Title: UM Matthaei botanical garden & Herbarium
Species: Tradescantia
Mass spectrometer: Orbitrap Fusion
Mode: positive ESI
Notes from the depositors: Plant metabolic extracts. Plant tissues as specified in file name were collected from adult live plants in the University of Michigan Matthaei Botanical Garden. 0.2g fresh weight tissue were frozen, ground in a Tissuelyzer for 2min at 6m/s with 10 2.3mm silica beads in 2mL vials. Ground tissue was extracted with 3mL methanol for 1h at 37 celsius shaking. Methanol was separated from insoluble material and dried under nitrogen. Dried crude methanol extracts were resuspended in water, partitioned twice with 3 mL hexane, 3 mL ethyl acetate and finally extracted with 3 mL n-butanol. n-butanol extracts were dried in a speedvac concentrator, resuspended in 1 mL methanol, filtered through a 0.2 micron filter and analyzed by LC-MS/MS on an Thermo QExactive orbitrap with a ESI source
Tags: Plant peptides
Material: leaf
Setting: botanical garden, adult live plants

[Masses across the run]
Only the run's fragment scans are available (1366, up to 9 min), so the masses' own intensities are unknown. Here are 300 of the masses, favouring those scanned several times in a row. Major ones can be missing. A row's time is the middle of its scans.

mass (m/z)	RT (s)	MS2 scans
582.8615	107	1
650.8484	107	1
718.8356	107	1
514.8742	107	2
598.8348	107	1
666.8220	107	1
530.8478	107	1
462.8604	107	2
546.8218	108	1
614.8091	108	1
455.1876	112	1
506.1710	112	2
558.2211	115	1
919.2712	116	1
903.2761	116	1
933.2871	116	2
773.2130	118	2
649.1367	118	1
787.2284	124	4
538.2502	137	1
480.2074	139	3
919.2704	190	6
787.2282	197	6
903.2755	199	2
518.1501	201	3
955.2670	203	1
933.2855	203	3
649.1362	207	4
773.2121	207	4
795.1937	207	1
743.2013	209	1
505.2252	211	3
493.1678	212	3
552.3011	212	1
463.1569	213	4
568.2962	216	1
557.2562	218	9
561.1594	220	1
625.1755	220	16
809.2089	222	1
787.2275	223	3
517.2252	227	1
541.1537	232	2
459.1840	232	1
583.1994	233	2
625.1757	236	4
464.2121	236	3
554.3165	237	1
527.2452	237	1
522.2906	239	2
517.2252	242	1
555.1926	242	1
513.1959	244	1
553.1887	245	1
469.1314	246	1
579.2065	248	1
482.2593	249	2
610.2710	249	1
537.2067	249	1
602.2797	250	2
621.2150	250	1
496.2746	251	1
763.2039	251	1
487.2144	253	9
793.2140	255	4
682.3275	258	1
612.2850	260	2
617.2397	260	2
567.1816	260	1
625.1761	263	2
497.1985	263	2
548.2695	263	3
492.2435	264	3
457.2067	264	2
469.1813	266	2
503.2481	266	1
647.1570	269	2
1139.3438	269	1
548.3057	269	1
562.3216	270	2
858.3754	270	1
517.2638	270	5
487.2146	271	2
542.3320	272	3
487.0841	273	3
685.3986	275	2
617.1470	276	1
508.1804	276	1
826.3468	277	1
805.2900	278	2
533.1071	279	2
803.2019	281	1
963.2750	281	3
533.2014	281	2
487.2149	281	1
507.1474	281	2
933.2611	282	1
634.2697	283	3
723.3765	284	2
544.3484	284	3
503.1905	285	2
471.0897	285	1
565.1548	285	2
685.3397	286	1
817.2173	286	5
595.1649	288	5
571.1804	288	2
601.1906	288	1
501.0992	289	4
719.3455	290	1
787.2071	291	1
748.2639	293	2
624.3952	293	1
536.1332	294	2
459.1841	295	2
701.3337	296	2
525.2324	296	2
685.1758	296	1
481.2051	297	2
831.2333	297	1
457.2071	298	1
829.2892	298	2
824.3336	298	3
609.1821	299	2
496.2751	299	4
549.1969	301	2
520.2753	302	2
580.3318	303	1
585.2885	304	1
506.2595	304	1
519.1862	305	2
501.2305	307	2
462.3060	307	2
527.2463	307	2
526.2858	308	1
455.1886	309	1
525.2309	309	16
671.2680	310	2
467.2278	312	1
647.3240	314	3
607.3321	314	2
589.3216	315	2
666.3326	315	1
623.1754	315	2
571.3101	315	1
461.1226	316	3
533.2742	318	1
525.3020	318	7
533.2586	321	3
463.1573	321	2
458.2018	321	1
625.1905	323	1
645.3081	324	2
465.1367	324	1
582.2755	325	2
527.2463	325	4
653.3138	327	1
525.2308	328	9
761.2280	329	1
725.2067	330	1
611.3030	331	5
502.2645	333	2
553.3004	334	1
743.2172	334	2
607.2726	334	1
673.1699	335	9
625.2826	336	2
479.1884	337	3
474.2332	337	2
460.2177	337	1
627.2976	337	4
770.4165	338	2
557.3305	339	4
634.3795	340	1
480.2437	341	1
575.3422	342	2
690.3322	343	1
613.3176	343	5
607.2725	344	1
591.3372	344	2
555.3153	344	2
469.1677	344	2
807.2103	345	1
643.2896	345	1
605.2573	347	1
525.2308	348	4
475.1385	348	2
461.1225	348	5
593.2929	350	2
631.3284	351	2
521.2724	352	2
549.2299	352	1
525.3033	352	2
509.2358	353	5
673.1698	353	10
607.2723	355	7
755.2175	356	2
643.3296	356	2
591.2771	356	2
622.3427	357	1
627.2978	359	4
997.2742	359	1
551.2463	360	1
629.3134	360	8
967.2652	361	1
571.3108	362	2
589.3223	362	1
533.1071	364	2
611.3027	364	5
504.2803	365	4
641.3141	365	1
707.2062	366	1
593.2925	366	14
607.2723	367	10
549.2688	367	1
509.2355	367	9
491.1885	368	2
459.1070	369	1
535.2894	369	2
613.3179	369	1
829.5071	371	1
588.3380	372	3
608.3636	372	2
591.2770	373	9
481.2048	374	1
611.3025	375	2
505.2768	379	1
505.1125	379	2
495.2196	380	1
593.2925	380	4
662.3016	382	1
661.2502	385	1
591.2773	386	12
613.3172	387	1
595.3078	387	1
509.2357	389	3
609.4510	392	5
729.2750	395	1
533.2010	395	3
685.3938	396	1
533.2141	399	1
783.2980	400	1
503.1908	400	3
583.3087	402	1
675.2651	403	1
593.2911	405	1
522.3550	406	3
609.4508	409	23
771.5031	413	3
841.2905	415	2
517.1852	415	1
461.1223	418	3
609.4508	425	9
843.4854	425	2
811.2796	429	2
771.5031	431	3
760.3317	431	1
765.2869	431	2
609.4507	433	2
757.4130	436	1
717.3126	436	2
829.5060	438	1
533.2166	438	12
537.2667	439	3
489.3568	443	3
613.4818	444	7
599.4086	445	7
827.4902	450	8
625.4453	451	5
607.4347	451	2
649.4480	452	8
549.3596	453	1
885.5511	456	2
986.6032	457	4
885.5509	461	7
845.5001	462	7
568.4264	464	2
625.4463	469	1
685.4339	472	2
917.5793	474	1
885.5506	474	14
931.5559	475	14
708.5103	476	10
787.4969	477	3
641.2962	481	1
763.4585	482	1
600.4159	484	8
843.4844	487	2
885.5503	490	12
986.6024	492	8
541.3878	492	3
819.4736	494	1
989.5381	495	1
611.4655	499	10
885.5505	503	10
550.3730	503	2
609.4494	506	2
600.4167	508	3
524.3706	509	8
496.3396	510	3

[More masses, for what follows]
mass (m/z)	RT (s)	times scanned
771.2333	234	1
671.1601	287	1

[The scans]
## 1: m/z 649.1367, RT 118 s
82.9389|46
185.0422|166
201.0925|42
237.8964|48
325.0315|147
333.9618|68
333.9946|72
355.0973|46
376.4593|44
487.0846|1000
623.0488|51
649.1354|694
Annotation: Tentatively q-Gal-glu, O=c1c(OC2OC(CO)C(O)C(O)C2O)c(-c2ccc(O)c(O)c2)oc2cc(OC3OC(CO)C(O)C(O)C3O)cc(O)c12 or a related isomer (C27H30O17, [M+Na]+). (p = 0.52).
Assigned peaks: 649.1354 = C27H30NaO17+ precursor | 487.0846 = C21H20NaO12+ | 355.0973 = C23H15O4+ | 185.0422 = C6H10NaO5+

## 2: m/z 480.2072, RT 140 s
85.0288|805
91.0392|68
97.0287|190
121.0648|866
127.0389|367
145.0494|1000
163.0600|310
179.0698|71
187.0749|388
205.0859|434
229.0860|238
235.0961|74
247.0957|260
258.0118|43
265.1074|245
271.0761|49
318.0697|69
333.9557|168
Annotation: Tentatively OCC1OC(OCCc2ccc(OC3OC(CO)C(O)C(O)C3O)cc2)C(O)C(O)C1O or a related isomer (C20H30O12, [M+NH4]+). (p = 0.51).
Assigned peaks: 235.0961 = C13H15O4+ | 229.0860 = C14H13O3+ | 205.0859 = C12H13O3+ | 187.0749 = C12H11O2+ | 179.0698 = C10H11O3+ | 163.0600 = C6H11O5+ | 145.0494 = C6H9O4+ | 127.0389 = C6H7O3+ | 121.0648 = C8H9O+ | 97.0287 = C5H5O2+ | 91.0392 = C3H7O3+ | 85.0288 = C4H5O2+

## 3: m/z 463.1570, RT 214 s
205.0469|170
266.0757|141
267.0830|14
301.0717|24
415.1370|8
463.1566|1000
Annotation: Tentatively COc1cc(C(O)C(CO)Oc2c(OC)cc(C(O)C(O)CO)cc2OC)ccc1O (C21H28O10, [M+Na]+). (p = 0.61).
Possible structures for C21H28O10 [M+Na]+ (probability): COc1cc(C(O)C(CO)Oc2c(OC)cc(C(O)C(O)CO)cc2OC)ccc1O 0.61 | something else 0.39
Assigned peaks: 463.1566 = C21H28NaO10+ precursor | 415.1370 = C20H24NaO8+ | 266.0757 = C11H15NaO6+• | 205.0469 = C9H10NaO4+

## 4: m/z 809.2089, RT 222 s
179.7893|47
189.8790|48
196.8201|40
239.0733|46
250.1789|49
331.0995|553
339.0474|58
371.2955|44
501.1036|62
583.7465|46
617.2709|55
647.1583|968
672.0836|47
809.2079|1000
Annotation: Tentatively COc1ccc(-c2oc3cc(OC4OC(CO)C(O)C(O)C4O)cc(O)c3c(=O)c2OC2OC(COC3OC(C)C(O)C(O)C3O)C(O)C(O)C2O)cc1O or a related isomer (C34H42O21, [M+Na]+). (p = 0.52).
Possible structures for C34H42O21 [M+Na]+ (probability): COc1ccc(-c2oc3cc(OC4OC(CO)C(O)C(O)C4O)cc(O)c3c(=O)c2OC2OC(COC3OC(C)C(O)C(O)C3O)C(O)C(O)C2O)cc1O 0.37 | COc1cc(-c2oc3cc(OC4OC(CO)C(O)C(O)C4O)cc(O)c3c(=O)c2OC2OC(COC3OC(C)C(O)C(O)C3O)C(O)C(O)C2O)ccc1O 0.15 | COc1cc(-c2oc3cc(OC4OC(COC5OC(C)C(O)C(O)C5O)C(O)C(O)C4O)cc(O)c3c(=O)c2OC2OC(CO)C(O)C(O)C2O)ccc1O 0.11 | something else 0.37
Assigned peaks: 809.2079 = C34H42NaO21+ precursor | 647.1583 = C28H32NaO16+ | 501.1036 = C24H21O12+ | 339.0474 = C16H12NaO7+

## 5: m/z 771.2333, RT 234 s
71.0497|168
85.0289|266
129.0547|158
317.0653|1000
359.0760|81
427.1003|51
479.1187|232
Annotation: Tentatively COc1cc(-c2oc3cc(OC4OC(COC5OC(C)C(O)C(O)C5O)C(O)C(O)C4O)cc(O)c3c(=O)c2OC2OC(C)C(O)C(O)C2O)ccc1O or a related isomer (C34H42O20, [M+H]+). (p = 0.52). Likely class: Flavonoids.
Assigned peaks: 479.1187 = C22H23O12+ | 359.0760 = C18H15O8+ | 317.0653 = C16H13O7+ | 129.0547 = C6H9O3+ | 85.0289 = C4H5O2+ | 71.0497 = C4H7O+

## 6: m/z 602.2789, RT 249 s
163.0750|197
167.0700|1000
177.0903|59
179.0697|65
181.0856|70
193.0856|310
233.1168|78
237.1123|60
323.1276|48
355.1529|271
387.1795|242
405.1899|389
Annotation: Tentatively COc1cc(CC(CO)C(COC2OC(CO)C(O)C(O)C2O)Cc2cc(OC)c(O)c(OC)c2)cc(OC)c1O or a related isomer (C28H40O13, [M+NH4]+). (p = 0.51).
Possible structures for C28H40O13 [M+NH4]+ (probability): COc1cc(CC(CO)C(COC2OC(CO)C(O)C(O)C2O)Cc2cc(OC)c(O)c(OC)c2)cc(OC)c1O 0.23 | COCC(Cc1cc(OC)c(O)c(OC)c1)C(COC1OC(CO)C(O)C(O)C1O)Cc1cc(O)c(O)c(OC)c1 0.04 | COc1cc(CC(CO)C(CO)Cc2cc(OC)c(OC3OC(CO)C(O)C(O)C3O)c(OC)c2)cc(OC)c1O 0.03 | something else 0.70
Assigned peaks: 323.1276 = C20H19O4+ | 237.1123 = C13H17O4+ | 233.1168 = C14H17O3+ | 193.0856 = C11H13O3+ | 181.0856 = C10H13O3+ | 179.0697 = C10H11O3+ | 167.0700 = C9H11O3+ | 163.0750 = C10H11O2+

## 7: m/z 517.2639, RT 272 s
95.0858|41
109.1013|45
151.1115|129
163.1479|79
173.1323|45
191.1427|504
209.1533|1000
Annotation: Tentatively Eriojaposide B, CC1=CC(=O)CC(C)(C)C1C=CC(C)OC1OC(COC2OC(C)C(O)C(O)C2O)C(O)C(O)C1O or a related isomer (C25H40O11, [M+H]+). (p = 0.51). Likely class: Fatty Acyls.
Assigned peaks: 209.1533 = C13H21O2+ | 191.1427 = C13H19O+ | 173.1323 = C13H17+ | 163.1479 = C12H19+ | 151.1115 = C10H15O+ | 109.1013 = C8H13+ | 95.0858 = C7H11+

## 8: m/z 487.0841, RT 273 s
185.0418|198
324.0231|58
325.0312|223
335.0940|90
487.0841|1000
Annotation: Tentatively Hyperoside, O=c1c(OC2OC(CO)C(O)C(O)C2O)c(-c2ccc(O)c(O)c2)oc2cc(O)cc(O)c12 or a related isomer (C21H20O12, [M+Na]+).

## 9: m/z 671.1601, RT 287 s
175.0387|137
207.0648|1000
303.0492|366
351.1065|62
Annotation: Tentatively COc1cc(C=CC(=O)OCC2OC(Oc3c(-c4ccc(O)c(O)c4)oc4cc(O)cc(O)c4c3=O)C(O)C(O)C2O)cc(OC)c1O or a related isomer (C32H30O16, [M+H]+). (p = 0.52). Likely class: Flavonoids.
Possible structures for C32H30O16 [M+H]+ (probability): COc1cc(C=CC(=O)OCC2OC(Oc3c(-c4ccc(O)c(O)c4)oc4cc(O)cc(O)c4c3=O)C(O)C(O)C2O)cc(OC)c1O 0.28 | COc1cc(C=CC(=O)OCC2OC(Oc3cc(O)c4c(=O)c(O)c(-c5ccc(O)c(O)c5)oc4c3)C(O)C(O)C2O)cc(OC)c1O (in silico) 0.07 | COc1cc(C=CC(=O)OCC2OC(Oc3cc4oc(-c5ccc(O)c(O)c5)cc(=O)c4c(O)c3O)C(O)C(O)C2O)cc(OC)c1O (in silico) 0.04 | something else 0.61
Assigned peaks: 207.0648 = C11H11O4+ | 175.0387 = C10H7O3+

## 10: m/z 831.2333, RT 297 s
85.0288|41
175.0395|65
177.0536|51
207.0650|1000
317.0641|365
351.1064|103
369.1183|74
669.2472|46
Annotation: Tentatively COc1cc(-c2cc(=O)c3c(O)c(C4OC(CO)C(O)C(O)C4OC(=O)C=Cc4cc(OC)c(O)c(OC)c4)c(O)c(C4OC(CO)C(O)C(O)C4O)c3o2)ccc1O or a related isomer (C39H42O20, [M+H]+). A better scan would help confirm this. (p = 0.51).
Assigned peaks: 369.1183 = C17H21O9+ | 207.0650 = C11H11O4+ | 175.0395 = C10H7O3+ | 85.0288 = C4H5O2+

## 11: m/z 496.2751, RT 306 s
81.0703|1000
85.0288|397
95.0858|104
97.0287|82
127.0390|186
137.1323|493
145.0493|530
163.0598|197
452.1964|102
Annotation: Tentatively Jasminoside N, CC(C)=CCCC(C)=CCOC1OC(COC2OC(CO)C(O)C(O)C2O)C(O)C(O)C1O or a related isomer (C22H38O11, [M+NH4]+). (p = 0.51).
Possible structures for C22H38O11 [M+NH4]+ (probability): Jasminoside N, CC(C)=CCCC(C)=CCOC1OC(COC2OC(CO)C(O)C(O)C2O)C(O)C(O)C1O 0.12 | C=CC(C)(CCC=C(C)C)OC1OC(CO)C(OC2OC(CO)C(O)C(O)C2O)C(O)C1O 0.09 | CC(C)=CCCC(C)=CCOC1OC(CO)C(OC2OC(CO)C(O)C(O)C2O)C(O)C1O 0.06 | C=CC(C)(CCC=C(C)C)OC1OC(COC2OC(CO)C(O)C(O)C2O)C(O)C(O)C1O (in silico) 0.03 | something else 0.70
Assigned peaks: 163.0598 = C6H11O5+ | 145.0493 = C6H9O4+ | 137.1323 = C10H17+ | 127.0390 = C6H7O3+ | 97.0287 = C5H5O2+ | 95.0858 = C7H11+ | 85.0288 = C4H5O2+ | 81.0703 = C6H9+

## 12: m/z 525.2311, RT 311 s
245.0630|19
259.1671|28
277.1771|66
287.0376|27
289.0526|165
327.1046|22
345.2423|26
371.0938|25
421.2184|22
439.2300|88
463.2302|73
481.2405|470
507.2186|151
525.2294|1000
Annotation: Ion C24H38NaO11+, likely [M+Na]+ of C24H38O11; structure open. (p = 0.97).
Assigned peaks: 525.2294 = C24H38NaO11+ precursor | 481.2405 = C23H38NaO9+ | 463.2302 = C23H36NaO8+ | 439.2300 = C21H36NaO8+ | 345.2423 = C22H33O3+ | 287.0376 = C9H12NaO9+ | 277.1771 = C15H26NaO3+ | 259.1671 = C15H24NaO2+ | 245.0630 = C8H14NaO7+

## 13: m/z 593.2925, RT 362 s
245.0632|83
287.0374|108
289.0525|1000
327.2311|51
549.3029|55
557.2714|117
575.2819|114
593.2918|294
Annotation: Ion C29H46NaO11+, likely [M+Na]+ of C29H46O11; structure open.

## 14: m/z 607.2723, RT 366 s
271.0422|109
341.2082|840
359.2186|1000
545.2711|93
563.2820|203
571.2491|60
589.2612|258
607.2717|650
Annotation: Ion C29H44NaO12+, likely [M+Na]+ of C29H44O12; structure open.

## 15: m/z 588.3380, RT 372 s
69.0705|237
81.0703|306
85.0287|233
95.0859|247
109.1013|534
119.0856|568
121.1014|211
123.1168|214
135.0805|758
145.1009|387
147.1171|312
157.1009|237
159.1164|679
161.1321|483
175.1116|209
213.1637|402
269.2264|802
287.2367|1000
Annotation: C29H46O11, [M+NH4]+: C=C1C(OC2OC(CO)C(O)C(O)C2O)CC2C(C)(C)C(O)CCC2(C)C1CCC(C)=CCOC(=O)CC(=O)O or an isomer (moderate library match).
Assigned peaks: 287.2367 = C20H31O+ | 269.2264 = C20H29+ | 213.1637 = C16H21+ | 161.1321 = C12H17+ | 159.1164 = C12H15+ | 157.1009 = C12H13+ | 147.1171 = C11H15+ | 145.1009 = C11H13+ | 123.1168 = C9H15+ | 121.1014 = C9H13+ | 119.0856 = C9H11+ | 109.1013 = C8H13+ | 95.0859 = C7H11+ | 85.0287 = C4H5O2+ | 81.0703 = C6H9+ | 69.0705 = C5H9+

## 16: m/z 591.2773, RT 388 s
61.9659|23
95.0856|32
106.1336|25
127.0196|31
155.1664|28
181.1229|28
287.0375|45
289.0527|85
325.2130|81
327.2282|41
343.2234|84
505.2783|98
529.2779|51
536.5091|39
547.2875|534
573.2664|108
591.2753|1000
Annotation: Ion C29H44NaO11+, likely [M+Na]+ of C29H44O11; structure open. (p = 0.93).
Assigned peaks: 591.2753 = C29H44NaO11+ precursor | 547.2875 = C28H44NaO9+ | 529.2779 = C28H42NaO8+ | 505.2783 = C26H42NaO8+ | 289.0527 = C9H14NaO9+ | 287.0375 = C9H12NaO9+ | 181.1229 = C11H17O2+ | 95.0856 = C7H11+

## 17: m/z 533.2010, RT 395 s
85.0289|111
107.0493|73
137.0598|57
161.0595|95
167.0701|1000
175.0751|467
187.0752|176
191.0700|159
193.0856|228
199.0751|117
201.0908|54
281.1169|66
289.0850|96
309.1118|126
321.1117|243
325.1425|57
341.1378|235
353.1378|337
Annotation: Tentatively COc1cc(C2Oc3c(OC)cc(C=CCO)cc3C2COC2OC(CO)C(O)C(O)C2O)cc(OC)c1O or a related isomer (C27H34O12, [M+H-H2O]+). (p = 0.52). Likely class: 2-arylbenzofuran flavonoids.
Assigned peaks: 309.1118 = C19H17O4+ | 281.1169 = C18H17O3+ | 201.0908 = C13H13O2+ | 199.0751 = C13H11O2+ | 193.0856 = C11H13O3+ | 191.0700 = C11H11O3+ | 187.0752 = C12H11O2+ | 175.0751 = C11H11O2+ | 167.0701 = C9H11O3+ | 161.0595 = C10H9O2+ | 137.0598 = C8H9O2+ | 107.0493 = C7H7O+ | 85.0289 = C4H5O2+

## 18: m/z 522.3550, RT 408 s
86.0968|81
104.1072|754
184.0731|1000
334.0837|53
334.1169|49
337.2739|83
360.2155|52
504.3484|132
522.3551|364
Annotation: LPC 18:1, C26H52NO7P, [M+H]+; lysophosphatidylcholine by its class-specific fragments.
Assigned peaks: 522.3551 = C26H53NO7P+ precursor | 360.2155 = C14H35NO7P+ | 337.2739 = C21H37O3+ | 184.0731 = C5H15NO4P+ | 104.1072 = C5H14NO+ | 86.0968 = C5H12N+

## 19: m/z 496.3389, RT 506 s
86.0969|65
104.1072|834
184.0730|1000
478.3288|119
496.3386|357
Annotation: Lipid: LPC 16:0 (C24H50NO7P, [M+H]+). Branching and the place of the chain on the backbone are not determined.
Assigned peaks: 496.3386 = C24H51NO7P+ precursor | 478.3288 = C24H49NO6P+ | 184.0730 = C5H15NO4P+ | 104.1072 = C5H14NO+ | 86.0969 = C5H12N+

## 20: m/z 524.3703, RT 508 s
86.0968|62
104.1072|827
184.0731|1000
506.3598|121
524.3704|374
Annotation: [M+H]+ of LPC 18:0, C26H54NO7P (rule-based lipid annotation).
Assigned peaks: 524.3704 = C26H55NO7P+ precursor | 184.0731 = C5H15NO4P+ | 104.1072 = C5H14NO+ | 86.0968 = C5H12N+

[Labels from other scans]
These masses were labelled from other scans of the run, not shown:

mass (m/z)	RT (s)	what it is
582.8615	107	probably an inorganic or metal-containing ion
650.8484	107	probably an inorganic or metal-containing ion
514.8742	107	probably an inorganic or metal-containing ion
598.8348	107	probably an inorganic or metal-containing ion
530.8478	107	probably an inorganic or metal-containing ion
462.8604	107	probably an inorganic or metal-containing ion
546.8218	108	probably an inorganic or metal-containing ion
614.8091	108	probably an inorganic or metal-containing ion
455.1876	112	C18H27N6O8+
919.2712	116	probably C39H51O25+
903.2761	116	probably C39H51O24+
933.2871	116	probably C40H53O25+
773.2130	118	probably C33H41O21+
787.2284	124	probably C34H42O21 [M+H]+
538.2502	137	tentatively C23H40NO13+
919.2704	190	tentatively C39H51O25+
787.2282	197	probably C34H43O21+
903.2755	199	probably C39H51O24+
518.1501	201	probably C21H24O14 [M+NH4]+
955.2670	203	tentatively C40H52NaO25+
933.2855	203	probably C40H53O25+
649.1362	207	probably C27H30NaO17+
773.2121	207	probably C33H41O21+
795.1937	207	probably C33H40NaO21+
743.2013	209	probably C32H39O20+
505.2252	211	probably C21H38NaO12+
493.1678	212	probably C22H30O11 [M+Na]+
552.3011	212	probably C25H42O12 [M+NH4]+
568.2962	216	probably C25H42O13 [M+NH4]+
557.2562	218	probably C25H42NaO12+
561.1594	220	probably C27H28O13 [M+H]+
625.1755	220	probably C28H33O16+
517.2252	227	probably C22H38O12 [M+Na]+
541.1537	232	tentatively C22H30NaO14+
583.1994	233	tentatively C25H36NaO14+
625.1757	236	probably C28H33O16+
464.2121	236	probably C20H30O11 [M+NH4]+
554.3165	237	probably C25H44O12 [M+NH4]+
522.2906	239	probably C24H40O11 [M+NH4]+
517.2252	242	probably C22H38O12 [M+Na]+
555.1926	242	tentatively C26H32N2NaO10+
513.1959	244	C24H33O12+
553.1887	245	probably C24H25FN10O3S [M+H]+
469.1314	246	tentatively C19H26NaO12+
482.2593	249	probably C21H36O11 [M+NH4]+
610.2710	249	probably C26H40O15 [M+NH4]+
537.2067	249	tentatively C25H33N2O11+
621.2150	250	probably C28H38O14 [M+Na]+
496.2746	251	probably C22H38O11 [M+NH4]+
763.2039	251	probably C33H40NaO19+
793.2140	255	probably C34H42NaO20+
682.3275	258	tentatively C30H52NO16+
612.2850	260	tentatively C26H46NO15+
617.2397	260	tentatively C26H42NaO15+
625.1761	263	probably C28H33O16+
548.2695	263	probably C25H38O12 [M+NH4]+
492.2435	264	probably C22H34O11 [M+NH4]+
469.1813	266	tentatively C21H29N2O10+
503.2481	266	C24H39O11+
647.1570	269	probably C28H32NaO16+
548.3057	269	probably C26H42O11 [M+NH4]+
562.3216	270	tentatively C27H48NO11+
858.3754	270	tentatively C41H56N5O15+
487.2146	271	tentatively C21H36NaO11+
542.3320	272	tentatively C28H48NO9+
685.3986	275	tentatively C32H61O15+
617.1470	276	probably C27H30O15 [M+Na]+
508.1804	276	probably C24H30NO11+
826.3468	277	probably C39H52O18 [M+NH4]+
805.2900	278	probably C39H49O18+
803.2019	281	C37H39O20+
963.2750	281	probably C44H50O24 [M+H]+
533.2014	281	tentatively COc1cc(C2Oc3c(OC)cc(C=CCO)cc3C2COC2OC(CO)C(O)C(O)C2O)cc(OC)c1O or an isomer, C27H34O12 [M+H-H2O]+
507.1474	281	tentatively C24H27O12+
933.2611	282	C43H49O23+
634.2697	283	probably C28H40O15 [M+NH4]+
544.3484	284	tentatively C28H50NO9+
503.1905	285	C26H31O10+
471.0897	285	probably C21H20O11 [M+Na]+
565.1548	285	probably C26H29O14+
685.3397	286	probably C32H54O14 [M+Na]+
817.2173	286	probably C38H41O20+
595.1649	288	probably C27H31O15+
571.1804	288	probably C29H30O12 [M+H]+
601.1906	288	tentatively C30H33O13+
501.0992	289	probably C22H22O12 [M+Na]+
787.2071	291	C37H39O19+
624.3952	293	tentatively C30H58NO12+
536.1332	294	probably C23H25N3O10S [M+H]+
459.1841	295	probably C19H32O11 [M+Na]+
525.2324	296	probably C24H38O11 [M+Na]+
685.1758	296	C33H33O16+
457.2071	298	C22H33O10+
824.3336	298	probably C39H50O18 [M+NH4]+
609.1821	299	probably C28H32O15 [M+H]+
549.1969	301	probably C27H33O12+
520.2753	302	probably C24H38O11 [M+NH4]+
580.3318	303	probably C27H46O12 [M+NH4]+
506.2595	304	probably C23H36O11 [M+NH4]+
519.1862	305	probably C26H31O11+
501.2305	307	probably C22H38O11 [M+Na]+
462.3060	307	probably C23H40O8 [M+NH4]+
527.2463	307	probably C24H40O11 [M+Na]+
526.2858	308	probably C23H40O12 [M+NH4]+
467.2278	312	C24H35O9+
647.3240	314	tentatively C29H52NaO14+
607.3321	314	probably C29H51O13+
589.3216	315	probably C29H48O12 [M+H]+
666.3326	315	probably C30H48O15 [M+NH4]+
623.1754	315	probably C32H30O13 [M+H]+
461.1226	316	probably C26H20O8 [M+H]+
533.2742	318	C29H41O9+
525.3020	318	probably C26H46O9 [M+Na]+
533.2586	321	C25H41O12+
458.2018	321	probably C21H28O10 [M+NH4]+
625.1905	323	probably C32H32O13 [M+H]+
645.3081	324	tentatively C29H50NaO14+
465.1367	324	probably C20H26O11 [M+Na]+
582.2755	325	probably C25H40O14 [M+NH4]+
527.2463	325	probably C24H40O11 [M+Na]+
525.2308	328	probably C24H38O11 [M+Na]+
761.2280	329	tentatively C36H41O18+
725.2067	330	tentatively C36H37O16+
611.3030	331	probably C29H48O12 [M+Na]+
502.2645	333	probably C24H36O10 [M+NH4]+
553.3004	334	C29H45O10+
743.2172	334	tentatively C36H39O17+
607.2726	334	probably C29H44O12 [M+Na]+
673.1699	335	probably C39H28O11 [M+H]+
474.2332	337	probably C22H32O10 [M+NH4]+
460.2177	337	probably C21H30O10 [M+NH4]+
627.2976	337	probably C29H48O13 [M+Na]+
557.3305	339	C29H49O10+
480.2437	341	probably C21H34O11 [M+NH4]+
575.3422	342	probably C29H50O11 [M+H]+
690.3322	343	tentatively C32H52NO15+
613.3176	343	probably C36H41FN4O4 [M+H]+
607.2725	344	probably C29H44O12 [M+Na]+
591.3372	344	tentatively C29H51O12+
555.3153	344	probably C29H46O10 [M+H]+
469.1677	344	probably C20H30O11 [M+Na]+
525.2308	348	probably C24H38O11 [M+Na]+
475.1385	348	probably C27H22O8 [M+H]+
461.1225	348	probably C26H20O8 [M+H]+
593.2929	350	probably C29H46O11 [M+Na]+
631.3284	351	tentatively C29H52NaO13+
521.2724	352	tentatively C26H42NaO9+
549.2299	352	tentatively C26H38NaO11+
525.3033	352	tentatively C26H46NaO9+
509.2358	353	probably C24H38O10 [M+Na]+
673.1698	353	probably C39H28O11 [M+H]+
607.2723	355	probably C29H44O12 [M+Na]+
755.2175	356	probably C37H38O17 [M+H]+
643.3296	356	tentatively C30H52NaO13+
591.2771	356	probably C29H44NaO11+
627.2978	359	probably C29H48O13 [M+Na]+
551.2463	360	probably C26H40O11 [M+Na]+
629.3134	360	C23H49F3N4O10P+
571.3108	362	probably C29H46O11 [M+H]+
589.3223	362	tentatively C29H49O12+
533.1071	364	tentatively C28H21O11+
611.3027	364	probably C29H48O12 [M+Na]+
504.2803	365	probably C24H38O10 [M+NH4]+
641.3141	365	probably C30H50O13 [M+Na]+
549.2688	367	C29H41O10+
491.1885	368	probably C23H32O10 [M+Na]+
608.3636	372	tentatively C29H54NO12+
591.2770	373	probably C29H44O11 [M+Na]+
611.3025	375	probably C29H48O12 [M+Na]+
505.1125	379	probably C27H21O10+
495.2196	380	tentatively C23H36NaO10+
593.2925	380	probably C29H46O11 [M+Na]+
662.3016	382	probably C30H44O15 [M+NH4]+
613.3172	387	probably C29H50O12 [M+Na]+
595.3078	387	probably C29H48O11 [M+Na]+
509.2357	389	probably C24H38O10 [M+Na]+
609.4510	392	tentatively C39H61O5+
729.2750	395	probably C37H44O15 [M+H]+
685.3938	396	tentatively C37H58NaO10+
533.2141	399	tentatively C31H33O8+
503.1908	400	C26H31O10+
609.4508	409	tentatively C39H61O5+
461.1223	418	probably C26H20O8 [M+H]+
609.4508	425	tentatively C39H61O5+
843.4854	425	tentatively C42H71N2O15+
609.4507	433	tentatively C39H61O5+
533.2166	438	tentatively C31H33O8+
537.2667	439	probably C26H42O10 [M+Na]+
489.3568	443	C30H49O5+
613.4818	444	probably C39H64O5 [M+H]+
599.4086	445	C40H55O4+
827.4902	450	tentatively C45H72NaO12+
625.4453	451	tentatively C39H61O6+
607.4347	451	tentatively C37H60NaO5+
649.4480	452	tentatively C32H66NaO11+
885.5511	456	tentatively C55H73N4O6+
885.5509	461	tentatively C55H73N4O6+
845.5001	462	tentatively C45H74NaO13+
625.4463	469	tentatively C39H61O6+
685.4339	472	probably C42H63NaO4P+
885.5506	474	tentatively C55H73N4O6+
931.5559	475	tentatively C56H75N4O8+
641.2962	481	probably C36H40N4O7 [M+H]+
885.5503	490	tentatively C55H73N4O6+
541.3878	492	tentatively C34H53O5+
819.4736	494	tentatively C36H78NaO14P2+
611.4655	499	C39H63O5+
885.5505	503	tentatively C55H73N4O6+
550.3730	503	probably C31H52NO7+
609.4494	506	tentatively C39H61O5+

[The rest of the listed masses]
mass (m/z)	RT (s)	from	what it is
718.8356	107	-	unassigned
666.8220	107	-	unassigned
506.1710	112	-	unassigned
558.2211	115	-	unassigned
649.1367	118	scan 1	tentatively q-Gal-glu or an isomer, C27H30O17 [M+Na]+
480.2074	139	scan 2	tentatively OCC1OC(OCCc2ccc(OC3OC(CO)C(O)C(O)C3O)cc2)C(O)C(O)C1O or an isomer, C20H30O12 [M+NH4]+
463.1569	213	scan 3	tentatively COc1cc(C(O)C(CO)Oc2c(OC)cc(C(O)C(O)CO)cc2OC)ccc1O, C21H28O10 [M+Na]+
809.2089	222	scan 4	tentatively COc1ccc(-c2oc3cc(OC4OC(CO)C(O)C(O)C4O)cc(O)c3c(=O)c2OC2OC(COC3OC(C)C(O)C(O)C3O)C(O)C(O)C2O)cc1O or an isomer, C34H42O21 [M+Na]+
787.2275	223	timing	probably [M+H]+ of the molecule that gives 809.2089 (C34H42O21)
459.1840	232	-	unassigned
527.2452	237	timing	probably [M+Na]+ of the molecule that gives 522.2906 (C24H40O11)
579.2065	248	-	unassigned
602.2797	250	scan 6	tentatively COc1cc(CC(CO)C(COC2OC(CO)C(O)C(O)C2O)Cc2cc(OC)c(O)c(OC)c2)cc(OC)c1O or an isomer, C28H40O13 [M+NH4]+
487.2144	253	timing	probably [M+Na]+ of the molecule that gives 482.2593 (C21H36O11)
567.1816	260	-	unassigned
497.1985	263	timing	probably [M+Na]+ of the molecule that gives 492.2435 (C22H34O11)
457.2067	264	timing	probably [M+H-H2O]+ of the molecule that gives 492.2435 (C22H34O11)
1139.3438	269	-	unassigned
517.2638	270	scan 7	tentatively Eriojaposide B or an isomer, C25H40O11 [M+H]+
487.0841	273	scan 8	tentatively Hyperoside or an isomer, C21H20O12 [M+Na]+
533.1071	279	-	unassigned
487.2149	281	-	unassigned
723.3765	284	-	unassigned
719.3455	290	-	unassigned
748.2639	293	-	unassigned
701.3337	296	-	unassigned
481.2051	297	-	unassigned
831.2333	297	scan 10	tentatively COc1cc(-c2cc(=O)c3c(O)c(C4OC(CO)C(O)C(O)C4OC(=O)C=Cc4cc(OC)c(O)c(OC)c4)c(O)c(C4OC(CO)C(O)C(O)C4O)c3o2)ccc1O or an isomer, C39H42O20 [M+H]+
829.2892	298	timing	probably [M+Na]+ of the molecule that gives 824.3336 (C39H50O18)
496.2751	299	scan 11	tentatively Jasminoside N or an isomer, C22H38O11 [M+NH4]+
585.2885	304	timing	probably [M+Na]+ of the molecule that gives 580.3318 (C27H46O12)
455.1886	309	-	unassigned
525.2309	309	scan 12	probably C24H38O11 [M+Na]+
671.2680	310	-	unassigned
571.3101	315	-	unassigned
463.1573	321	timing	probably [M+Na]+ of the molecule that gives 458.2018 (C21H28O10)
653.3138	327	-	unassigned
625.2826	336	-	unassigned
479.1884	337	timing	probably [M+Na]+ of the molecule that gives 474.2332 (C22H32O10)
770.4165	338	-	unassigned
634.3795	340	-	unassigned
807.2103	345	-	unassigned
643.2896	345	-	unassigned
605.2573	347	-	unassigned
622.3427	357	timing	probably [M+NH4]+ of the molecule that gives 627.2978 (C29H48O13)
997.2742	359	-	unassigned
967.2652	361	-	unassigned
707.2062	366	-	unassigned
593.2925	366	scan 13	probably C29H46O11 [M+Na]+
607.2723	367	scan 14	probably C29H44O12 [M+Na]+
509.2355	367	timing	probably [M+Na]+ of the molecule that gives 504.2803 (C24H38O10)
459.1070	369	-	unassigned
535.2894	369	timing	probably [M+H-2H2O]+ of the molecule that gives 588.3380 (C29H46O11)
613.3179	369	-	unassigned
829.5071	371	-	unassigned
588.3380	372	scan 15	tentatively C=C1C(OC2OC(CO)C(O)C(O)C2O)CC2C(C)(C)C(O)CCC2(C)C1CCC(C)=CCOC(=O)CC(=O)O or an isomer, C29H46O11 [M+NH4]+
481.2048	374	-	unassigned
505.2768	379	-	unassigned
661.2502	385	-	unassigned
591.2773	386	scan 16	probably C29H44O11 [M+Na]+
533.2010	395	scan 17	tentatively COc1cc(C2Oc3c(OC)cc(C=CCO)cc3C2COC2OC(CO)C(O)C(O)C2O)cc(OC)c1O or an isomer, C27H34O12 [M+H-H2O]+
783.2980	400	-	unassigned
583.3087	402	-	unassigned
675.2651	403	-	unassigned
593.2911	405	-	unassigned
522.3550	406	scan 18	LPC 18:1, C26H52NO7P [M+H]+
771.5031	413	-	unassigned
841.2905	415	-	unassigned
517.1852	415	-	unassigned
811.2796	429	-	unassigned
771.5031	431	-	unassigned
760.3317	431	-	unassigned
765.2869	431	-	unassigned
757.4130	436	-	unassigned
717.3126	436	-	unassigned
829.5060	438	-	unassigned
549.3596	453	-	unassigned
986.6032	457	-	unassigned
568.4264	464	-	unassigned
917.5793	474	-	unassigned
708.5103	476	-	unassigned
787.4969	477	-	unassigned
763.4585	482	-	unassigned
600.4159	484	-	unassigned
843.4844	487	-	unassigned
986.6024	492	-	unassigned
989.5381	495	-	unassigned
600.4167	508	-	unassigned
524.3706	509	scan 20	LPC 18:0, C26H54NO7P [M+H]+
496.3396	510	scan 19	LPC 16:0, C24H50NO7P [M+H]+
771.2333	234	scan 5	tentatively COc1cc(-c2oc3cc(OC4OC(COC5OC(C)C(O)C(O)C5O)C(O)C(O)C4O)cc(O)c3c(=O)c2OC2OC(C)C(O)C(O)C2O)ccc1O or an isomer, C34H42O20 [M+H]+
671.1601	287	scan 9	tentatively COc1cc(C=CC(=O)OCC2OC(Oc3c(-c4ccc(O)c(O)c4)oc4cc(O)cc(O)c4c3=O)C(O)C(O)C2O)cc(OC)c1O or an isomer, C32H30O16 [M+H]+

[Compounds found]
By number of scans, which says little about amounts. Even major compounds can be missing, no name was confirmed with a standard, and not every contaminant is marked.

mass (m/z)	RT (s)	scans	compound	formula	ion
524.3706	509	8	LPC 18:0	C26H54NO7P	[M+H]+
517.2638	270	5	tentatively Eriojaposide B or an isomer	C25H40O11	[M+H]+
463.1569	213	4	tentatively COc1cc(C(O)C(CO)Oc2c(OC)cc(C(O)C(O)CO)cc2OC)ccc1O	C21H28O10	[M+Na]+
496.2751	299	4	tentatively Jasminoside N or an isomer	C22H38O11	[M+NH4]+
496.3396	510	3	LPC 16:0	C24H50NO7P	[M+H]+
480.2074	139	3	tentatively OCC1OC(OCCc2ccc(OC3OC(CO)C(O)C(O)C3O)cc2)C(O)C(O)C1O or an isomer	C20H30O12	[M+NH4]+
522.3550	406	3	LPC 18:1	C26H52NO7P	[M+H]+
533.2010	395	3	tentatively COc1cc(C2Oc3c(OC)cc(C=CCO)cc3C2COC2OC(CO)C(O)C(O)C2O)cc(OC)c1O or an isomer	C27H34O12	[M+H-H2O]+
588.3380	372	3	tentatively C=C1C(OC2OC(CO)C(O)C(O)C2O)CC2C(C)(C)C(O)CCC2(C)C1CCC(C)=CCOC(=O)CC(=O)O or an isomer	C29H46O11	[M+NH4]+
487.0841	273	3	tentatively Hyperoside or an isomer	C21H20O12	[M+Na]+
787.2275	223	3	tentatively COc1ccc(-c2oc3cc(OC4OC(CO)C(O)C(O)C4O)cc(O)c3c(=O)c2OC2OC(COC3OC(C)C(O)C(O)C3O)C(O)C(O)C2O)cc1O or an isomer	C34H42O21	probably [M+H]+
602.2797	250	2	tentatively COc1cc(CC(CO)C(COC2OC(CO)C(O)C(O)C2O)Cc2cc(OC)c(O)c(OC)c2)cc(OC)c1O or an isomer	C28H40O13	[M+NH4]+
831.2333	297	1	tentatively COc1cc(-c2cc(=O)c3c(O)c(C4OC(CO)C(O)C(O)C4OC(=O)C=Cc4cc(OC)c(O)c(OC)c4)c(O)c(C4OC(CO)C(O)C(O)C4O)c3o2)ccc1O or an isomer	C39H42O20	[M+H]+
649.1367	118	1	tentatively q-Gal-glu or an isomer	C27H30O17	[M+Na]+
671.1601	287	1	tentatively COc1cc(C=CC(=O)OCC2OC(Oc3c(-c4ccc(O)c(O)c4)oc4cc(O)cc(O)c4c3=O)C(O)C(O)C2O)cc(OC)c1O or an isomer	C32H30O16	[M+H]+
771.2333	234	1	tentatively COc1cc(-c2oc3cc(OC4OC(COC5OC(C)C(O)C(O)C5O)C(O)C(O)C4O)cc(O)c3c(=O)c2OC2OC(C)C(O)C(O)C2O)ccc1O or an isomer	C34H42O20	[M+H]+